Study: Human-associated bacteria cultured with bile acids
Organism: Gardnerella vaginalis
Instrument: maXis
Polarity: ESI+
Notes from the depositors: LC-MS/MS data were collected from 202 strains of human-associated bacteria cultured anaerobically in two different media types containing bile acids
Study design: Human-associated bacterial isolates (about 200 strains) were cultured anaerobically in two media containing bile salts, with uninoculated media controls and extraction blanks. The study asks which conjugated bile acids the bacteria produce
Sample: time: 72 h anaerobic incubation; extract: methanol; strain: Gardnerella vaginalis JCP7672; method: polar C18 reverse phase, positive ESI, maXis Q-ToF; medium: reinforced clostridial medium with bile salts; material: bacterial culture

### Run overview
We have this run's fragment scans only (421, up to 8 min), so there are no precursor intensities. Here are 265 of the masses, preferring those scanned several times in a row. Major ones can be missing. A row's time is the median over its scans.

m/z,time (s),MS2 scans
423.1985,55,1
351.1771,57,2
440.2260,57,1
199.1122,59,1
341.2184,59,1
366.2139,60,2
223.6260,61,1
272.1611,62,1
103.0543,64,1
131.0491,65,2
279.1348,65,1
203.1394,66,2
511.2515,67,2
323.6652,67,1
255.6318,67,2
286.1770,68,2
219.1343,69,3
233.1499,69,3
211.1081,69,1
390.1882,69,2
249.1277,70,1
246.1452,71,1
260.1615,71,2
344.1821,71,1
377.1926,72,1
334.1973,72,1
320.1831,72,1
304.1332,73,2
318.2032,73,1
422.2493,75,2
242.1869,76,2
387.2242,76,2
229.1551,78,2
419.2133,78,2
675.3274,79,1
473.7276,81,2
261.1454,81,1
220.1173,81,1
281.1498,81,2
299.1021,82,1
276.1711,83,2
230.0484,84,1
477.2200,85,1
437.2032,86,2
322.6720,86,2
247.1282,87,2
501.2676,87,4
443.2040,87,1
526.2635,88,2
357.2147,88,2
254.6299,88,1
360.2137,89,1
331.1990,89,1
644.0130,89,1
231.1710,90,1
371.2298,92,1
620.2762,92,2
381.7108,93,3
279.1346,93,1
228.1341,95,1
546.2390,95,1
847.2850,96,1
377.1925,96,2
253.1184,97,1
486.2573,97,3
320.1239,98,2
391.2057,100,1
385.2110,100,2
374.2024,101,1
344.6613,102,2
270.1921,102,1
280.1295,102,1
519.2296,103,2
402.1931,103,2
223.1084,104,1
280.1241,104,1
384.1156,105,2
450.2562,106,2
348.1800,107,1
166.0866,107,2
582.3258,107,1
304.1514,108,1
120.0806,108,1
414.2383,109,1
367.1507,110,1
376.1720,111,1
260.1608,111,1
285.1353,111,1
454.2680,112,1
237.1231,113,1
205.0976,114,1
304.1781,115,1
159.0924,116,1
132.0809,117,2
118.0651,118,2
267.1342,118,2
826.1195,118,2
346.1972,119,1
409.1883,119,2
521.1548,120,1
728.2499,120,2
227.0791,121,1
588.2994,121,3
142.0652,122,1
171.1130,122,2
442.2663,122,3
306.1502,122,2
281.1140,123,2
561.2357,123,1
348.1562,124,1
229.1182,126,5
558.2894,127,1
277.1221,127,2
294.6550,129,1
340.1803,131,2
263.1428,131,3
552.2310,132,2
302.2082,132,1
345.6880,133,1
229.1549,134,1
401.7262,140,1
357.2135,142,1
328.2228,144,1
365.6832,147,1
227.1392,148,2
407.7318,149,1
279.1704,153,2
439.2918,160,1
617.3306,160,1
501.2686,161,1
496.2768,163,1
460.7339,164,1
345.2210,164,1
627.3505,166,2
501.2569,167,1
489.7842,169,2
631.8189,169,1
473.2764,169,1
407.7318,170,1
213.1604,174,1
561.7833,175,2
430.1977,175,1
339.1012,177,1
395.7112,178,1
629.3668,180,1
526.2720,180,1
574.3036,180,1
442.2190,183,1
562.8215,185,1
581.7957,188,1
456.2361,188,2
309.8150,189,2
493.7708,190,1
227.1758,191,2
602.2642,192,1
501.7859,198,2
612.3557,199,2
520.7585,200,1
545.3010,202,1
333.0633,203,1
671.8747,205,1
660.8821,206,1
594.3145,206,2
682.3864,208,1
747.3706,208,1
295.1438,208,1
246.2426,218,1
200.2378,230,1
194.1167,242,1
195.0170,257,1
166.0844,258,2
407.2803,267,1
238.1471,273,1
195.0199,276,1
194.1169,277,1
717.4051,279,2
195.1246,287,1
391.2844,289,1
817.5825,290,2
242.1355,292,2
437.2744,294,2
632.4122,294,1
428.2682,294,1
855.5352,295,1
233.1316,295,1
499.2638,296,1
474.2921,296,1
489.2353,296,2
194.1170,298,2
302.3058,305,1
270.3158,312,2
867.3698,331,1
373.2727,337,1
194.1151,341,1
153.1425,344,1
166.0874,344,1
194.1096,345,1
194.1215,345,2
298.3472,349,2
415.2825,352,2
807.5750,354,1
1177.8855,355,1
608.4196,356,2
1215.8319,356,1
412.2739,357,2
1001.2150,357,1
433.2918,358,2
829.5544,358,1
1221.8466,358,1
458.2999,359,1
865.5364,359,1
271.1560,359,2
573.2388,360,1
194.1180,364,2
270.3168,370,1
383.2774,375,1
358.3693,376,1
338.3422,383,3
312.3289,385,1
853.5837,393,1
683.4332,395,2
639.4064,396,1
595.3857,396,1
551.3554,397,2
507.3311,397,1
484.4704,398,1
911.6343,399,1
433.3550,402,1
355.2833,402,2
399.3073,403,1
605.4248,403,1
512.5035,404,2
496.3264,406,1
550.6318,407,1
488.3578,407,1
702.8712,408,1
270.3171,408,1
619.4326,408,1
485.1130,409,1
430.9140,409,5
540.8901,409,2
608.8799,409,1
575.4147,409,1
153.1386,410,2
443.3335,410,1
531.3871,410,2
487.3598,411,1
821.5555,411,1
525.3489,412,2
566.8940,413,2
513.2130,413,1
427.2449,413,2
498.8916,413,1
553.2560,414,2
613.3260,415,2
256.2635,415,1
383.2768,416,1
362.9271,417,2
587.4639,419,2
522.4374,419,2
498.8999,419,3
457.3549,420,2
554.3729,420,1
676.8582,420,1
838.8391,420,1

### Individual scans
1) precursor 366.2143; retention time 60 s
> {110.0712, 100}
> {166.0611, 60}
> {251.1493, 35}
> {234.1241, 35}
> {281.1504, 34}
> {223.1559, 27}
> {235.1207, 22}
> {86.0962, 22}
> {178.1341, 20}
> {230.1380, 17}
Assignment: [M+H]+ of C17H27N5O4; a weak lead is CCC(C)C(N)C(=O)NC(Cc1cnc[nH]1)C(=O)N1CCCC1C(=O)O or something close to it.
Assigned peaks: 281.1504 C14H21N2O4+ loss of C3H7N3; 251.1493 C12H19N4O2+; 235.1207 C13H17NO3+•; 234.1241 C12H16N3O2+; 230.1380 C11H20NO4+; 223.1559 C11H19N4O+; 178.1341 C10H16N3+; 166.0611 C7H8N3O2+; 110.0712 C5H8N3+; 86.0962 C5H12N+

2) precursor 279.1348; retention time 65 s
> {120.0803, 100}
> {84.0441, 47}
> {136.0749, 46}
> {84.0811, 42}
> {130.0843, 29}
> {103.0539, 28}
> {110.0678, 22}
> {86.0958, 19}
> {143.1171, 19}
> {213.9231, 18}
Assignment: [M+H]+ of C14H18N2O4; probably tyrosyl-proline, NC(Cc1ccc(O)cc1)C(=O)N1CCCC1C(=O)O or a near isomer. This scan alone may not settle the call.
Assigned peaks: 143.1171 C7H15N2O+; 136.0749 C8H10NO+; 120.0803 C8H10N+; 103.0539 C8H7+; 86.0958 C5H12N+; 84.0811 C5H10N+; 84.0441 C4H6NO+

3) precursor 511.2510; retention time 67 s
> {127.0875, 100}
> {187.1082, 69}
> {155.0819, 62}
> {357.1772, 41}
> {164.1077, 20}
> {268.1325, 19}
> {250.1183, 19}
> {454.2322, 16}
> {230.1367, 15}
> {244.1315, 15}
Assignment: [M+H]+ of C22H34N6O8; a weak lead is CC(NC(=O)C1CCCN1C(=O)CNC(=O)C1CC(O)CN1C(=O)C1CCCN1C(=O)CN)C(=O)O or something close to it.
Assigned peaks: 454.2322 C20H32N5O7+ loss of C2H3NO; 357.1772 C15H25N4O6+; 268.1325 C17H18NO2+; 250.1183 C12H16N3O3+; 187.1082 C8H15N2O3+; 164.1077 C10H14NO+; 155.0819 C7H11N2O2+; 127.0875 C6H11N2O+

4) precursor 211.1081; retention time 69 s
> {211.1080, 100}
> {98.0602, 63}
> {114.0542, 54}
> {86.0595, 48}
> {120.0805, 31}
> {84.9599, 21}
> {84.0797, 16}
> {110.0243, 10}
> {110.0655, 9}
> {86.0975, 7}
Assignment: [M+H]+ of C10H14N2O3; a weak lead is Cyclic-Pro-hyp, O=C1C2CC(O)CN2C(=O)C2CCCN12 or something close to it. Likely class: Carboxylic acids and derivatives.
Assigned peaks: 211.1080 C10H15N2O3+ precursor; 120.0805 C8H10N+ loss of C2H5NO3; 114.0542 C5H8NO2+ loss of C5H7NO; 110.0243 C5H4NO2+; 98.0602 C5H8NO+; 86.0595 C4H8NO+

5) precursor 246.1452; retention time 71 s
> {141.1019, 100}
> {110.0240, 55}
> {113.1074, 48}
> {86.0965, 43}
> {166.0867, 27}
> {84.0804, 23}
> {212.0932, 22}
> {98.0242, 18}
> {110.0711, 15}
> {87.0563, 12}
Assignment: [M+H]+ of C10H19N3O4; a weak lead is Asn-Leu, CC(C)CC(NC(=O)C(N)CC(N)=O)C(=O)O or something close to it. Likely class: Carboxylic acids and derivatives.
Assigned peaks: 166.0867 C9H12NO2+; 141.1019 C7H13N2O+; 113.1074 C6H13N2+; 110.0711 C5H8N3+; 110.0240 C5H4NO2+; 98.0242 C4H4NO2+; 87.0563 C3H7N2O+; 86.0965 C5H12N+; 84.0804 C5H10N+

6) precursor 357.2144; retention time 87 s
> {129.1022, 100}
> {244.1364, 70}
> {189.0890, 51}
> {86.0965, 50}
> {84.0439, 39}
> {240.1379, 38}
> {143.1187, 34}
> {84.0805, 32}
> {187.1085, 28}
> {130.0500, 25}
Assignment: [M+H]+ of C16H28N4O5; a weak lead is Ile-Pro-Gln, CCC(C)C(N)C(=O)N1CCCC1C(=O)NC(CCC(N)=O)C(=O)O or something close to it. This scan alone may not settle the call.
Structure candidates for C16H28N4O5 [M+H]+, most likely first: 0.28 Ile-Pro-Gln, CCC(C)C(N)C(=O)N1CCCC1C(=O)NC(CCC(N)=O)C(=O)O; 0.14 Leu-Pro-Gln, CC(C)CC(N)C(=O)N1CCCC1C(=O)NC(CCC(N)=O)C(=O)O; 0.58 none of these
Assigned peaks: 240.1379 C14H16N4+•; 189.0890 C10H11N3O+•; 187.1085 C8H15N2O3+; 143.1187 C7H15N2O+; 130.0500 C5H8NO3+; 129.1022 C6H13N2O+; 86.0965 C5H12N+; 84.0805 C5H10N+; 84.0439 C4H6NO+

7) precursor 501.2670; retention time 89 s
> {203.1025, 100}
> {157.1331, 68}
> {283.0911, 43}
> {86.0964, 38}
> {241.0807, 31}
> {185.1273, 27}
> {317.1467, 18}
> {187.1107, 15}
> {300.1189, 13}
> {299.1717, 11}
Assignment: C21H37N6O8+; most likely C21H36N6O8 as [M+H]+. No structure assigned. Likely class: Polypeptides.
Structure candidates for C21H36N6O8 [M+H]+, most likely first: 0.10 CC(C)CC(NC(=O)C(C)N)C(=O)NC(CC(N)=O)C(=O)N1CCCC1C(=O)NC(CO)C(=O)O (in silico); 0.90 none of these
Assigned peaks: 300.1189 C12H18N3O6+; 203.1025 C8H15N2O4+; 157.1331 C8H17N2O+; 86.0964 C5H12N+

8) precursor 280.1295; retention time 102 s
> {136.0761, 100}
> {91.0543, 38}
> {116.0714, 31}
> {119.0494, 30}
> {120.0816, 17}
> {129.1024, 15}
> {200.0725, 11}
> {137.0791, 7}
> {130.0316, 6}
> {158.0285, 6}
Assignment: [M+H]+ of C13H17N3O4; a weak lead is asparaginyl-phenylalanine, NC(=O)CC(N)C(=O)NC(Cc1ccccc1)C(=O)O or something close to it. Likely class: Carboxylic acids and derivatives.
Assigned peaks: 136.0761 C8H10NO+; 129.1024 C6H13N2O+; 120.0816 C8H10N+; 119.0494 C8H7O+; 116.0714 C5H10NO2+; 91.0543 C7H7+

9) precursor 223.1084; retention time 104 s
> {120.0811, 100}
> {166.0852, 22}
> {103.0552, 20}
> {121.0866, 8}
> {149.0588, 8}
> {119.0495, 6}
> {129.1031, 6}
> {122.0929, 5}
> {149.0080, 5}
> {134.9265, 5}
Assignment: [M+H]+ of C11H14N2O3; a weak lead is Glycyl-phenylalanine, NCC(=O)NC(Cc1ccccc1)C(=O)O or something close to it. Likely class: Carboxylic acids and derivatives.
Assigned peaks: 149.0588 C9H9O2+ loss of C2H6N2O; 120.0811 C8H10N+; 119.0495 C8H7O+; 103.0552 C8H7+

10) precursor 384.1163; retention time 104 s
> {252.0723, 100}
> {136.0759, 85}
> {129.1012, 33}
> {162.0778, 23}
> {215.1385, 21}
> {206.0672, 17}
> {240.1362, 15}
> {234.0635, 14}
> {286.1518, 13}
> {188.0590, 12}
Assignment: [M+H]+ of C14H17N5O8, probably S-N6-succinyladenosine, O=C(O)CC(Nc1ncnc2c1ncn2C1OC(CO)C(O)C1O)C(=O)O. Likely class: Purine nucleosides.
Structure candidates for C14H17N5O8 [M+H]+, most likely first: 0.78 S-N6-succinyladenosine, O=C(O)CC(Nc1ncnc2c1ncn2C1OC(CO)C(O)C1O)C(=O)O; 0.22 none of these
Assigned peaks: 252.0723 C9H10N5O4+ (*n1cnc2c(NC(CC(=O)O)C(=O)O)ncnc21); 206.0672 C8H8N5O2+; 188.0590 C10H8N2O2+•; 162.0778 C7H8N5+; 136.0759 C8H10NO+

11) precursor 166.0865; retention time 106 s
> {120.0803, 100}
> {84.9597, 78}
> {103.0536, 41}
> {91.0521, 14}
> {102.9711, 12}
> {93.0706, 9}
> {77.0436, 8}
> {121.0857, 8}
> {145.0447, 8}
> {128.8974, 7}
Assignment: [M+H]+ of C9H11NO2, probably Phenylalanine, NC(Cc1ccccc1)C(=O)O. This scan alone may not settle the call.
Structure candidates for C9H11NO2 [M+H]+, most likely first: 0.82 Phenylalanine, NC(Cc1ccccc1)C(=O)O; 0.18 none of these
Assigned peaks: 120.0803 C8H10N+ phenylalanine immonium; 103.0536 C8H7+ loss of CH5NO2; 93.0706 C7H9+ (*Cc1ccccc1)

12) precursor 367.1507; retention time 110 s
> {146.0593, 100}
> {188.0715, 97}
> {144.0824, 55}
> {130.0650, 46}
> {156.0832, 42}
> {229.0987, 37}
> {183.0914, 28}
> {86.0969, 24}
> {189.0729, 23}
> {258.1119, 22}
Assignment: Tentatively 1-beta-D-Glucopyranosyl-L-tryptophan, NC(Cc1cn(C2OC(CO)C(O)C(O)C2O)c2ccccc12)C(=O)O (C17H22N2O7, [M+H]+). Likely class: Nucleoside and nucleotide analogues.
Structure candidates for C17H22N2O7 [M+H]+, most likely first: 0.68 1-beta-D-Glucopyranosyl-L-tryptophan, NC(Cc1cn(C2OC(CO)C(O)C(O)C2O)c2ccccc12)C(=O)O; 0.09 Tryptophan 2-C-mannoside, NC(Cc1c(C2OC(CO)C(O)C(O)C2O)[nH]c2ccccc12)C(=O)O; 0.23 none of these
Assigned peaks: 258.1119 C15H16NO3+; 188.0715 C11H10NO2+; 183.0914 C12H11N2+; 146.0593 C9H8NO+; 130.0650 C9H8N+; 86.0969 C5H12N+

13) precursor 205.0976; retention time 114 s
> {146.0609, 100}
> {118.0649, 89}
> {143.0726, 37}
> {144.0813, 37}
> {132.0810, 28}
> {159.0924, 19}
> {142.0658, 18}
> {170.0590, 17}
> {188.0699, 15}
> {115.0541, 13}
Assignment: Putatively Tryptophan (C11H12N2O2, [M+H]+): c1ccc2c(CC(N)C(=O)O)c[nH]c2c1. (Organoheterocyclic compounds > Indoles and derivatives).
Assigned peaks: 188.0699 C11H10NO2+ loss of NH3; 170.0590 C11H8NO+ loss of H2O + NH3; 159.0924 C10H11N2+ tryptophan immonium; 146.0609 C9H8NO+ loss of C2H5NO; 144.0813 C10H10N+ loss of CH3NO2; 143.0726 C10H9N+•; 142.0658 C10H8N+ loss of CH5NO2; 132.0810 C9H10N+ (*Cc1c[nH]c2ccccc12); 118.0649 C8H8N+ (*c1c[nH]c2ccccc12); 115.0541 C9H7+ loss of C2H6N2O2

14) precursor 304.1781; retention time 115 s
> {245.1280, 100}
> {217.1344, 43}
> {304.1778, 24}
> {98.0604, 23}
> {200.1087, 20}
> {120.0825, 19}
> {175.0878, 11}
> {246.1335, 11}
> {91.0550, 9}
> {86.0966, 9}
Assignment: [M+H]+ of C15H21N5O2; probably N=C(N)NCCCC1NC(=O)C(Cc2ccccc2)NC1=O or a near isomer. Likely class: Carboxylic acids and derivatives.
Assigned peaks: 304.1778 C15H22N5O2+ precursor; 245.1280 C14H17N2O2+ loss of CH5N3; 217.1344 C13H17N2O+ loss of C2H5N3O; 98.0604 C5H8NO+; 91.0550 C7H7+; 86.0966 C5H12N+

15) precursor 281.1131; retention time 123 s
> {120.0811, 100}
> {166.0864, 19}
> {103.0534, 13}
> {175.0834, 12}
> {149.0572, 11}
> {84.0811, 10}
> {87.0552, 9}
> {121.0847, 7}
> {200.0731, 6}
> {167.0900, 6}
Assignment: Asp-Phe, NC(CC(=O)O)C(=O)NC(Cc1ccccc1)C(=O)O or a close isomer (C13H16N2O5, [M+H]+). Likely class: Carboxylic acids and derivatives.
Assigned peaks: 166.0864 C9H12NO2+; 120.0811 C8H10N+; 103.0534 C8H7+; 87.0552 C3H7N2O+; 84.0811 C5H10N+

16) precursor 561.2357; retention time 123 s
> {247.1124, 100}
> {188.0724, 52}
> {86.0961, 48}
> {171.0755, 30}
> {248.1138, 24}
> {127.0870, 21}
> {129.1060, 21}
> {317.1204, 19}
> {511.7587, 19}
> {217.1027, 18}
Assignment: [M+NH4]+ of C23H34N3O10P; probably phosphoramidon, CC(C)CC(NP(=O)(O)OC1OC(C)C(O)C(O)C1O)C(=O)NC(Cc1c[nH]c2ccccc12)C(=O)O or a near isomer. This scan alone may not settle the call.
Structure candidates for C23H34N3O10P [M+NH4]+, most likely first: 0.40 phosphoramidon, CC(C)CC(NP(=O)(O)OC1OC(C)C(O)C(O)C1O)C(=O)NC(Cc1c[nH]c2ccccc12)C(=O)O; 0.60 none of these
Assigned peaks: 247.1124 C18H15O+; 171.0755 C7H11N2O3+; 127.0870 C6H11N2O+; 86.0961 C5H12N+

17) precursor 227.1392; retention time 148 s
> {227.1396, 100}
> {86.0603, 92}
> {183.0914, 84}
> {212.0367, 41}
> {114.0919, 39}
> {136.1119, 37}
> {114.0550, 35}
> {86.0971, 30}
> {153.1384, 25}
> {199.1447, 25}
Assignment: [M+H]+ of C11H18N2O3; probably cyclo(L-Leu-L-4-Hyp), CC(C)CC1NC(=O)C2CC(O)CN2C1=O or a near isomer. Likely class: Carboxylic acids and derivatives.
Structure candidates for C11H18N2O3 [M+H]+, most likely first: 0.26 cyclo(L-Leu-L-4-Hyp), CC(C)CC1NC(=O)C2CC(O)CN2C1=O; 0.13 CC(C)CC1NC(=O)C2C(O)CCN2C1=O; 0.05 CCC(C)C1NC(=O)C2CC(O)CN2C1=O; 0.56 none of these
Assigned peaks: 227.1396 C11H19N2O3+ precursor; 199.1447 C10H19N2O2+ loss of CO; 153.1384 C9H17N2+ loss of C2H2O3; 136.1119 C9H14N+ loss of C2H5NO3; 114.0919 C6H12NO+; 114.0550 C5H8NO2+; 86.0971 C5H12N+; 86.0603 C4H8NO+

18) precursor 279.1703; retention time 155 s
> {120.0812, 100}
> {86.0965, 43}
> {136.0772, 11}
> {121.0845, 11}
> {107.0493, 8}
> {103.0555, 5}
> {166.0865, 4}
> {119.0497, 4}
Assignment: [M+H]+ of C15H22N2O3; a weak lead is H-Phe-Leu-OH, CC(C)CC(NC(=O)C(N)Cc1ccccc1)C(=O)O or something close to it. Likely class: Carboxylic acids and derivatives.
Assigned peaks: 166.0865 C9H12NO2+; 120.0812 C8H10N+; 107.0493 C7H7O+; 86.0965 C5H12N+

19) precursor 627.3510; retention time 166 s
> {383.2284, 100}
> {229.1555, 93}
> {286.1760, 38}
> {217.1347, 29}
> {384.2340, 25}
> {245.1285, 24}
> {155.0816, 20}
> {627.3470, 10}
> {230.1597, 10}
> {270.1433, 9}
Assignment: [M+H]+ of C32H46N6O7; probably Isoleucine, L-prolyl-phenylalanyl-prolylglycyl-prolyl-, CCC(C)C(NC(=O)C1CCCN1C(=O)CNC(=O)C1CCCN1C(=O)C(Cc1ccccc1)NC(=O)C1CCCN1)C(=O)O or a near isomer. Likely class: Polypeptides.
Assigned peaks: 627.3470 C32H47N6O7+ precursor; 383.2284 C18H31N4O5+; 286.1760 C13H24N3O4+; 245.1285 C14H17N2O2+; 229.1555 C11H21N2O3+; 217.1347 C13H17N2O+; 155.0816 C7H11N2O2+

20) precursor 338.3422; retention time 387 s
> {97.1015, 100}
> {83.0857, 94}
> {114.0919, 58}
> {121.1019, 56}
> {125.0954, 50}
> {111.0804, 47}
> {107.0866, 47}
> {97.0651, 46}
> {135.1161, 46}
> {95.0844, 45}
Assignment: C22H43NO, [M+H]+: FA 22:1 amide or an isomer (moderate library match). The chain is known only by its carbons and double bonds. Belongs to fatty acid amide.
Assigned peaks: 135.1161 C10H15+; 125.0954 C8H13O+; 121.1019 C9H13+; 114.0919 C6H12NO+; 111.0804 C7H11O+; 97.1015 C7H13+; 97.0651 C6H9O+; 83.0857 C6H11+

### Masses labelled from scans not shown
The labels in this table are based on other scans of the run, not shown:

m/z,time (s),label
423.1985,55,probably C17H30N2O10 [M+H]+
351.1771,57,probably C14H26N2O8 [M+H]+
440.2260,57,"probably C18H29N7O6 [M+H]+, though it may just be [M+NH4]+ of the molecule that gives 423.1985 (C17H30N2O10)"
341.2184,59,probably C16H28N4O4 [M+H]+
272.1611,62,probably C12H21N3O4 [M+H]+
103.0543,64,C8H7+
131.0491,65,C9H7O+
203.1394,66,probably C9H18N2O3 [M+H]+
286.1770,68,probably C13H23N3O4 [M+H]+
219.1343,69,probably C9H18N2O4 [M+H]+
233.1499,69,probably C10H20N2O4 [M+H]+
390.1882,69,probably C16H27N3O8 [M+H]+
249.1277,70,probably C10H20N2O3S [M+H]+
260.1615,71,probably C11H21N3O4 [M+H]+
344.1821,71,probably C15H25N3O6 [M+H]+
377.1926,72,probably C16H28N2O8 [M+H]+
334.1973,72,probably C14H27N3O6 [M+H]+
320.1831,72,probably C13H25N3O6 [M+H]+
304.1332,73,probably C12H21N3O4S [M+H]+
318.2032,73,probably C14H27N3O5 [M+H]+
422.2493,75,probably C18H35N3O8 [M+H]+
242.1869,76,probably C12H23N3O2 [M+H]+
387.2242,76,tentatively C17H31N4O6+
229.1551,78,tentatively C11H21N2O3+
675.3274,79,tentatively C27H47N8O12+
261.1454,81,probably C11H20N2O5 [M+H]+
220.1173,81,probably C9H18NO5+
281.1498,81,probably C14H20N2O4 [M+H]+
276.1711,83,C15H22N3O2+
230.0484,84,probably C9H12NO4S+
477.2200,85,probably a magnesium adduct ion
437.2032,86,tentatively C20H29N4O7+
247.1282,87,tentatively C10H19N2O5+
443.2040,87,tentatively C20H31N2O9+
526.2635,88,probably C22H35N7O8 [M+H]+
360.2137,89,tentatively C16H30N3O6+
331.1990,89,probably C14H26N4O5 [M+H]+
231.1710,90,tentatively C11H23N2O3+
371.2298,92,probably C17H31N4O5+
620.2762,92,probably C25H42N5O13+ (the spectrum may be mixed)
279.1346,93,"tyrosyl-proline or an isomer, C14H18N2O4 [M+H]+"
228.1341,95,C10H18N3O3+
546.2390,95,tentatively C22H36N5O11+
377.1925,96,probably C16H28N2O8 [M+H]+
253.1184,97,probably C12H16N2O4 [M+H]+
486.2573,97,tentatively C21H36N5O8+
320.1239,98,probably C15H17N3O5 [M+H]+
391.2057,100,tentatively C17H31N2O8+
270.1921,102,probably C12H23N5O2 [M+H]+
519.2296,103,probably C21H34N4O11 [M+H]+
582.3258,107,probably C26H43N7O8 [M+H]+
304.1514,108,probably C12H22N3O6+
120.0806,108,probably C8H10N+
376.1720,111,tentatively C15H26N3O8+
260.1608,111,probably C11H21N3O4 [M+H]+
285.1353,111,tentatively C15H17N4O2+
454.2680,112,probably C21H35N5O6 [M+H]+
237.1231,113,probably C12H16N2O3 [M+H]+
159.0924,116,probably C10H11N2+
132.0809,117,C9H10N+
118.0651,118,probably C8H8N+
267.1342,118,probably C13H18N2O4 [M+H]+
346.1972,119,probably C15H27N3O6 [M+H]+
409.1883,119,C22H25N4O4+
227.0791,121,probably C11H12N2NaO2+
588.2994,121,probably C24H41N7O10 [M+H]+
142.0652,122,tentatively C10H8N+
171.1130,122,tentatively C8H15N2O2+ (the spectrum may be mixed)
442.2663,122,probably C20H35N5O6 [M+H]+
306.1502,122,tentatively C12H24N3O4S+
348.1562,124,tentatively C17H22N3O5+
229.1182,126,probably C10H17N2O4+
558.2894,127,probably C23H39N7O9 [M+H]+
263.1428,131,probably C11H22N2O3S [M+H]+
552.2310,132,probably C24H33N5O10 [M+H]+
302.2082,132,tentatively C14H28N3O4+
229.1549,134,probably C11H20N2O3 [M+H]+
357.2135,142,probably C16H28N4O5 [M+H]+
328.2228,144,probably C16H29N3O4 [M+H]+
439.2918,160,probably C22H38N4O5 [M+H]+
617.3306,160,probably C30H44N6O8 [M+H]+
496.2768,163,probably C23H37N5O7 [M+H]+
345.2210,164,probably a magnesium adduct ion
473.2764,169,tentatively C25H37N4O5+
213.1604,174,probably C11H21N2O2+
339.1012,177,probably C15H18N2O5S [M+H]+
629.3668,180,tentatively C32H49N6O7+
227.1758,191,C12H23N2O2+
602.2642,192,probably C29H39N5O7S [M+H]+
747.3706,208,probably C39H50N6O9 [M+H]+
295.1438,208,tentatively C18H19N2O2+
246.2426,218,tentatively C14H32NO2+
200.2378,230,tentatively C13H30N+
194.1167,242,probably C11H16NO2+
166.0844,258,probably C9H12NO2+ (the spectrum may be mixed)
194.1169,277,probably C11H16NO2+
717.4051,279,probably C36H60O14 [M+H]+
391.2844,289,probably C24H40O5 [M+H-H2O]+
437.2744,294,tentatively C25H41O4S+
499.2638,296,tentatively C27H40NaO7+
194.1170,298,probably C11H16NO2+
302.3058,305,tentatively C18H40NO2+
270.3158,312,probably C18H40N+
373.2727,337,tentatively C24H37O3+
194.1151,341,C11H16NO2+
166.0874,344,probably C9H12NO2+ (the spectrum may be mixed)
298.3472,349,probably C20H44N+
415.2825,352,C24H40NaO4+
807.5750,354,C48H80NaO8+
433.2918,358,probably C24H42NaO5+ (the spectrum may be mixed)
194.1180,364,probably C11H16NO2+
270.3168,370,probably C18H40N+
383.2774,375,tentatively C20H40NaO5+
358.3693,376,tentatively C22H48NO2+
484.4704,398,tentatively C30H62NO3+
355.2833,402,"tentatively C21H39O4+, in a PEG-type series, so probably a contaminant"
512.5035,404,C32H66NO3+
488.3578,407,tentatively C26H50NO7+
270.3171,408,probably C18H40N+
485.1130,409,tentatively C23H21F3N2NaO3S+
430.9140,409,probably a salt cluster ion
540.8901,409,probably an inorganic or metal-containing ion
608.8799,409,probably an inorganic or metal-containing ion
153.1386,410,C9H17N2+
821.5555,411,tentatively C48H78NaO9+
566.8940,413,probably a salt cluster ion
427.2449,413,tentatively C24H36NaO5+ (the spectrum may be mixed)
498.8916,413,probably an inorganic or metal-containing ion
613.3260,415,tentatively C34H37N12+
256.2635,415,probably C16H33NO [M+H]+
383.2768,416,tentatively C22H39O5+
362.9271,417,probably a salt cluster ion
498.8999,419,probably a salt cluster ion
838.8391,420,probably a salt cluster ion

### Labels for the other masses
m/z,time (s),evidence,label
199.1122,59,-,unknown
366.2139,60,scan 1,"tentatively CCC(C)C(N)C(=O)NC(Cc1cnc[nH]1)C(=O)N1CCCC1C(=O)O or an isomer, C17H27N5O4 [M+H]+"
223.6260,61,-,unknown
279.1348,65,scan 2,"likely tyrosyl-proline or an isomer, C14H18N2O4 [M+H]+"
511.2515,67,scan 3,"tentatively CC(NC(=O)C1CCCN1C(=O)CNC(=O)C1CC(O)CN1C(=O)C1CCCN1C(=O)CN)C(=O)O or an isomer, C22H34N6O8 [M+H]+"
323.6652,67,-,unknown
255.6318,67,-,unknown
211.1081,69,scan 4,"tentatively Cyclic-Pro-hyp or an isomer, C10H14N2O3 [M+H]+"
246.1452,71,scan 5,"tentatively Asn-Leu or an isomer, C10H19N3O4 [M+H]+"
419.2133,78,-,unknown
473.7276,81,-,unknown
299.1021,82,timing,probably [M+K]+ of the molecule that gives 261.1454 (C11H20N2O5)
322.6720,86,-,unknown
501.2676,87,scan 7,probably C21H36N6O8 [M+H]+
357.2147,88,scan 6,"tentatively Ile-Pro-Gln or an isomer, C16H28N4O5 [M+H]+"
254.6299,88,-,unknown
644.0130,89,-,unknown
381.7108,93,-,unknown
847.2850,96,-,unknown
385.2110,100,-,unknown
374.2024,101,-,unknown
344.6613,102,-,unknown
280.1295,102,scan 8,"tentatively asparaginyl-phenylalanine or an isomer, C13H17N3O4 [M+H]+"
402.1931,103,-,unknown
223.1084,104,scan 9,"tentatively Glycyl-phenylalanine or an isomer, C11H14N2O3 [M+H]+"
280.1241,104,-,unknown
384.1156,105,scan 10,"likely S-N6-succinyladenosine, C14H17N5O8 [M+H]+"
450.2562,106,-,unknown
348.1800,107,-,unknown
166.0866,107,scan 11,"likely Phenylalanine, C9H11NO2 [M+H]+"
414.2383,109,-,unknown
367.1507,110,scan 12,"tentatively 1-beta-D-Glucopyranosyl-L-tryptophan, C17H22N2O7 [M+H]+"
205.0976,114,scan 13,"putatively Tryptophan, C11H12N2O2 [M+H]+"
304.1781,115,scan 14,"likely N=C(N)NCCCC1NC(=O)C(Cc2ccccc2)NC1=O or an isomer, C15H21N5O2 [M+H]+"
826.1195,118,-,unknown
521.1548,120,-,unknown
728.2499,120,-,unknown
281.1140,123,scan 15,"Asp-Phe or an isomer, C13H16N2O5 [M+H]+"
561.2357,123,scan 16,"likely phosphoramidon or an isomer, C23H34N3O10P [M+NH4]+"
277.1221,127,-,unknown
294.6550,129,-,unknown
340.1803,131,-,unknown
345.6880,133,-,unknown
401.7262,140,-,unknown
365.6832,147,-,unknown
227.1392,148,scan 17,"likely cyclo(L-Leu-L-4-Hyp) or an isomer, C11H18N2O3 [M+H]+"
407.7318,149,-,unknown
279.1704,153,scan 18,"tentatively H-Phe-Leu-OH or an isomer, C15H22N2O3 [M+H]+"
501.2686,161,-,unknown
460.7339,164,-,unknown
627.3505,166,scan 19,"likely Isoleucine, L-prolyl-phenylalanyl-prolylglycyl-prolyl- or an isomer, C32H46N6O7 [M+H]+"
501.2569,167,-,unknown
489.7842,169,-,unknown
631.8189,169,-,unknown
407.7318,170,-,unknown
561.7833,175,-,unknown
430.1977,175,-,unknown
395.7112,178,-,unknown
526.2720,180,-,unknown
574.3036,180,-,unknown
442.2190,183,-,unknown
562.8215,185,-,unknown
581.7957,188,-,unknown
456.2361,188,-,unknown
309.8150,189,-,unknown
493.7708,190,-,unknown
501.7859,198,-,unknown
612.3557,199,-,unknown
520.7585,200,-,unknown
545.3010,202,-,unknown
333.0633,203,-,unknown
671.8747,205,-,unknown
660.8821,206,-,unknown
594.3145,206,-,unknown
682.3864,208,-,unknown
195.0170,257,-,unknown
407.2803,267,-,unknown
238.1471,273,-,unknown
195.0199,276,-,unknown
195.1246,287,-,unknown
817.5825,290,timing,probably [2M+H]+ of the molecule that gives 391.2844 (C24H40O5)
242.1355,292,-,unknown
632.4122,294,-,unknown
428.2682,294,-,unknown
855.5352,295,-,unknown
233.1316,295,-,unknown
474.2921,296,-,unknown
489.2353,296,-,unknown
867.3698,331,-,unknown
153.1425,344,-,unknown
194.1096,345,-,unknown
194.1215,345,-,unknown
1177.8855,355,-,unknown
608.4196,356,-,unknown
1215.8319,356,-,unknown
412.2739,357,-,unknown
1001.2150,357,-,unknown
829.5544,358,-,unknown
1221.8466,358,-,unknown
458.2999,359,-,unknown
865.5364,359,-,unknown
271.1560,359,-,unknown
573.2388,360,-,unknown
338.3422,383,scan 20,"tentatively FA 22:1 amide or an isomer, C22H43NO [M+H]+, usually a lab contaminant"
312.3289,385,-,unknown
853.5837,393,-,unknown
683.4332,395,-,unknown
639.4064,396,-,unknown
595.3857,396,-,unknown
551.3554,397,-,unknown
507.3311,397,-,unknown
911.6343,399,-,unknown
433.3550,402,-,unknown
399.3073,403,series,"likely an ethoxylated polymer, one of a series 44.026 Da apart in neutral mass"
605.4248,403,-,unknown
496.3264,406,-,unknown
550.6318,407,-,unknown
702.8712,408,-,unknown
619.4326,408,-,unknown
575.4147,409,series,"likely an ethoxylated polymer, one of a series 44.026 Da apart in neutral mass"
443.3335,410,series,"likely an ethoxylated polymer, one of a series 44.026 Da apart in neutral mass"
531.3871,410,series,"likely an ethoxylated polymer, one of a series 44.026 Da apart in neutral mass"
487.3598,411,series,"likely an ethoxylated polymer, one of a series 44.026 Da apart in neutral mass"
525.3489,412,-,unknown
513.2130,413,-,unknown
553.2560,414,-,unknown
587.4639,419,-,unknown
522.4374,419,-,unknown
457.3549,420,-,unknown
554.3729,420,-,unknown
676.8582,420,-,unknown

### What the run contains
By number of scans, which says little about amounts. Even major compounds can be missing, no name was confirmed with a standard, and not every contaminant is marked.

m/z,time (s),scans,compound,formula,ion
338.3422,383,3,"tentatively FA 22:1 amide or an isomer, usually a lab contaminant",C22H43NO,[M+H]+
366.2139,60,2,tentatively CCC(C)C(N)C(=O)NC(Cc1cnc[nH]1)C(=O)N1CCCC1C(=O)O or an isomer,C17H27N5O4,[M+H]+
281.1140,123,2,Asp-Phe or an isomer,C13H16N2O5,[M+H]+
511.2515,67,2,tentatively CC(NC(=O)C1CCCN1C(=O)CNC(=O)C1CC(O)CN1C(=O)C1CCCN1C(=O)CN)C(=O)O or an isomer,C22H34N6O8,[M+H]+
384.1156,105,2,likely S-N6-succinyladenosine,C14H17N5O8,[M+H]+
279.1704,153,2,tentatively H-Phe-Leu-OH or an isomer,C15H22N2O3,[M+H]+
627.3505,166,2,"likely Isoleucine, L-prolyl-phenylalanyl-prolylglycyl-prolyl- or an isomer",C32H46N6O7,[M+H]+
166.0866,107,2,likely Phenylalanine,C9H11NO2,[M+H]+
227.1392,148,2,likely cyclo(L-Leu-L-4-Hyp) or an isomer,C11H18N2O3,[M+H]+
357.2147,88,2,tentatively Ile-Pro-Gln or an isomer,C16H28N4O5,[M+H]+
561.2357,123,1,likely phosphoramidon or an isomer,C23H34N3O10P,[M+NH4]+
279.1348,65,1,likely tyrosyl-proline or an isomer,C14H18N2O4,[M+H]+
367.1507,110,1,tentatively 1-beta-D-Glucopyranosyl-L-tryptophan,C17H22N2O7,[M+H]+
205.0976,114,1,putatively Tryptophan,C11H12N2O2,[M+H]+
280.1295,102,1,tentatively asparaginyl-phenylalanine or an isomer,C13H17N3O4,[M+H]+
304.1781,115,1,likely N=C(N)NCCCC1NC(=O)C(Cc2ccccc2)NC1=O or an isomer,C15H21N5O2,[M+H]+
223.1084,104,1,tentatively Glycyl-phenylalanine or an isomer,C11H14N2O3,[M+H]+
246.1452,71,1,tentatively Asn-Leu or an isomer,C10H19N3O4,[M+H]+
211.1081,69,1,tentatively Cyclic-Pro-hyp or an isomer,C10H14N2O3,[M+H]+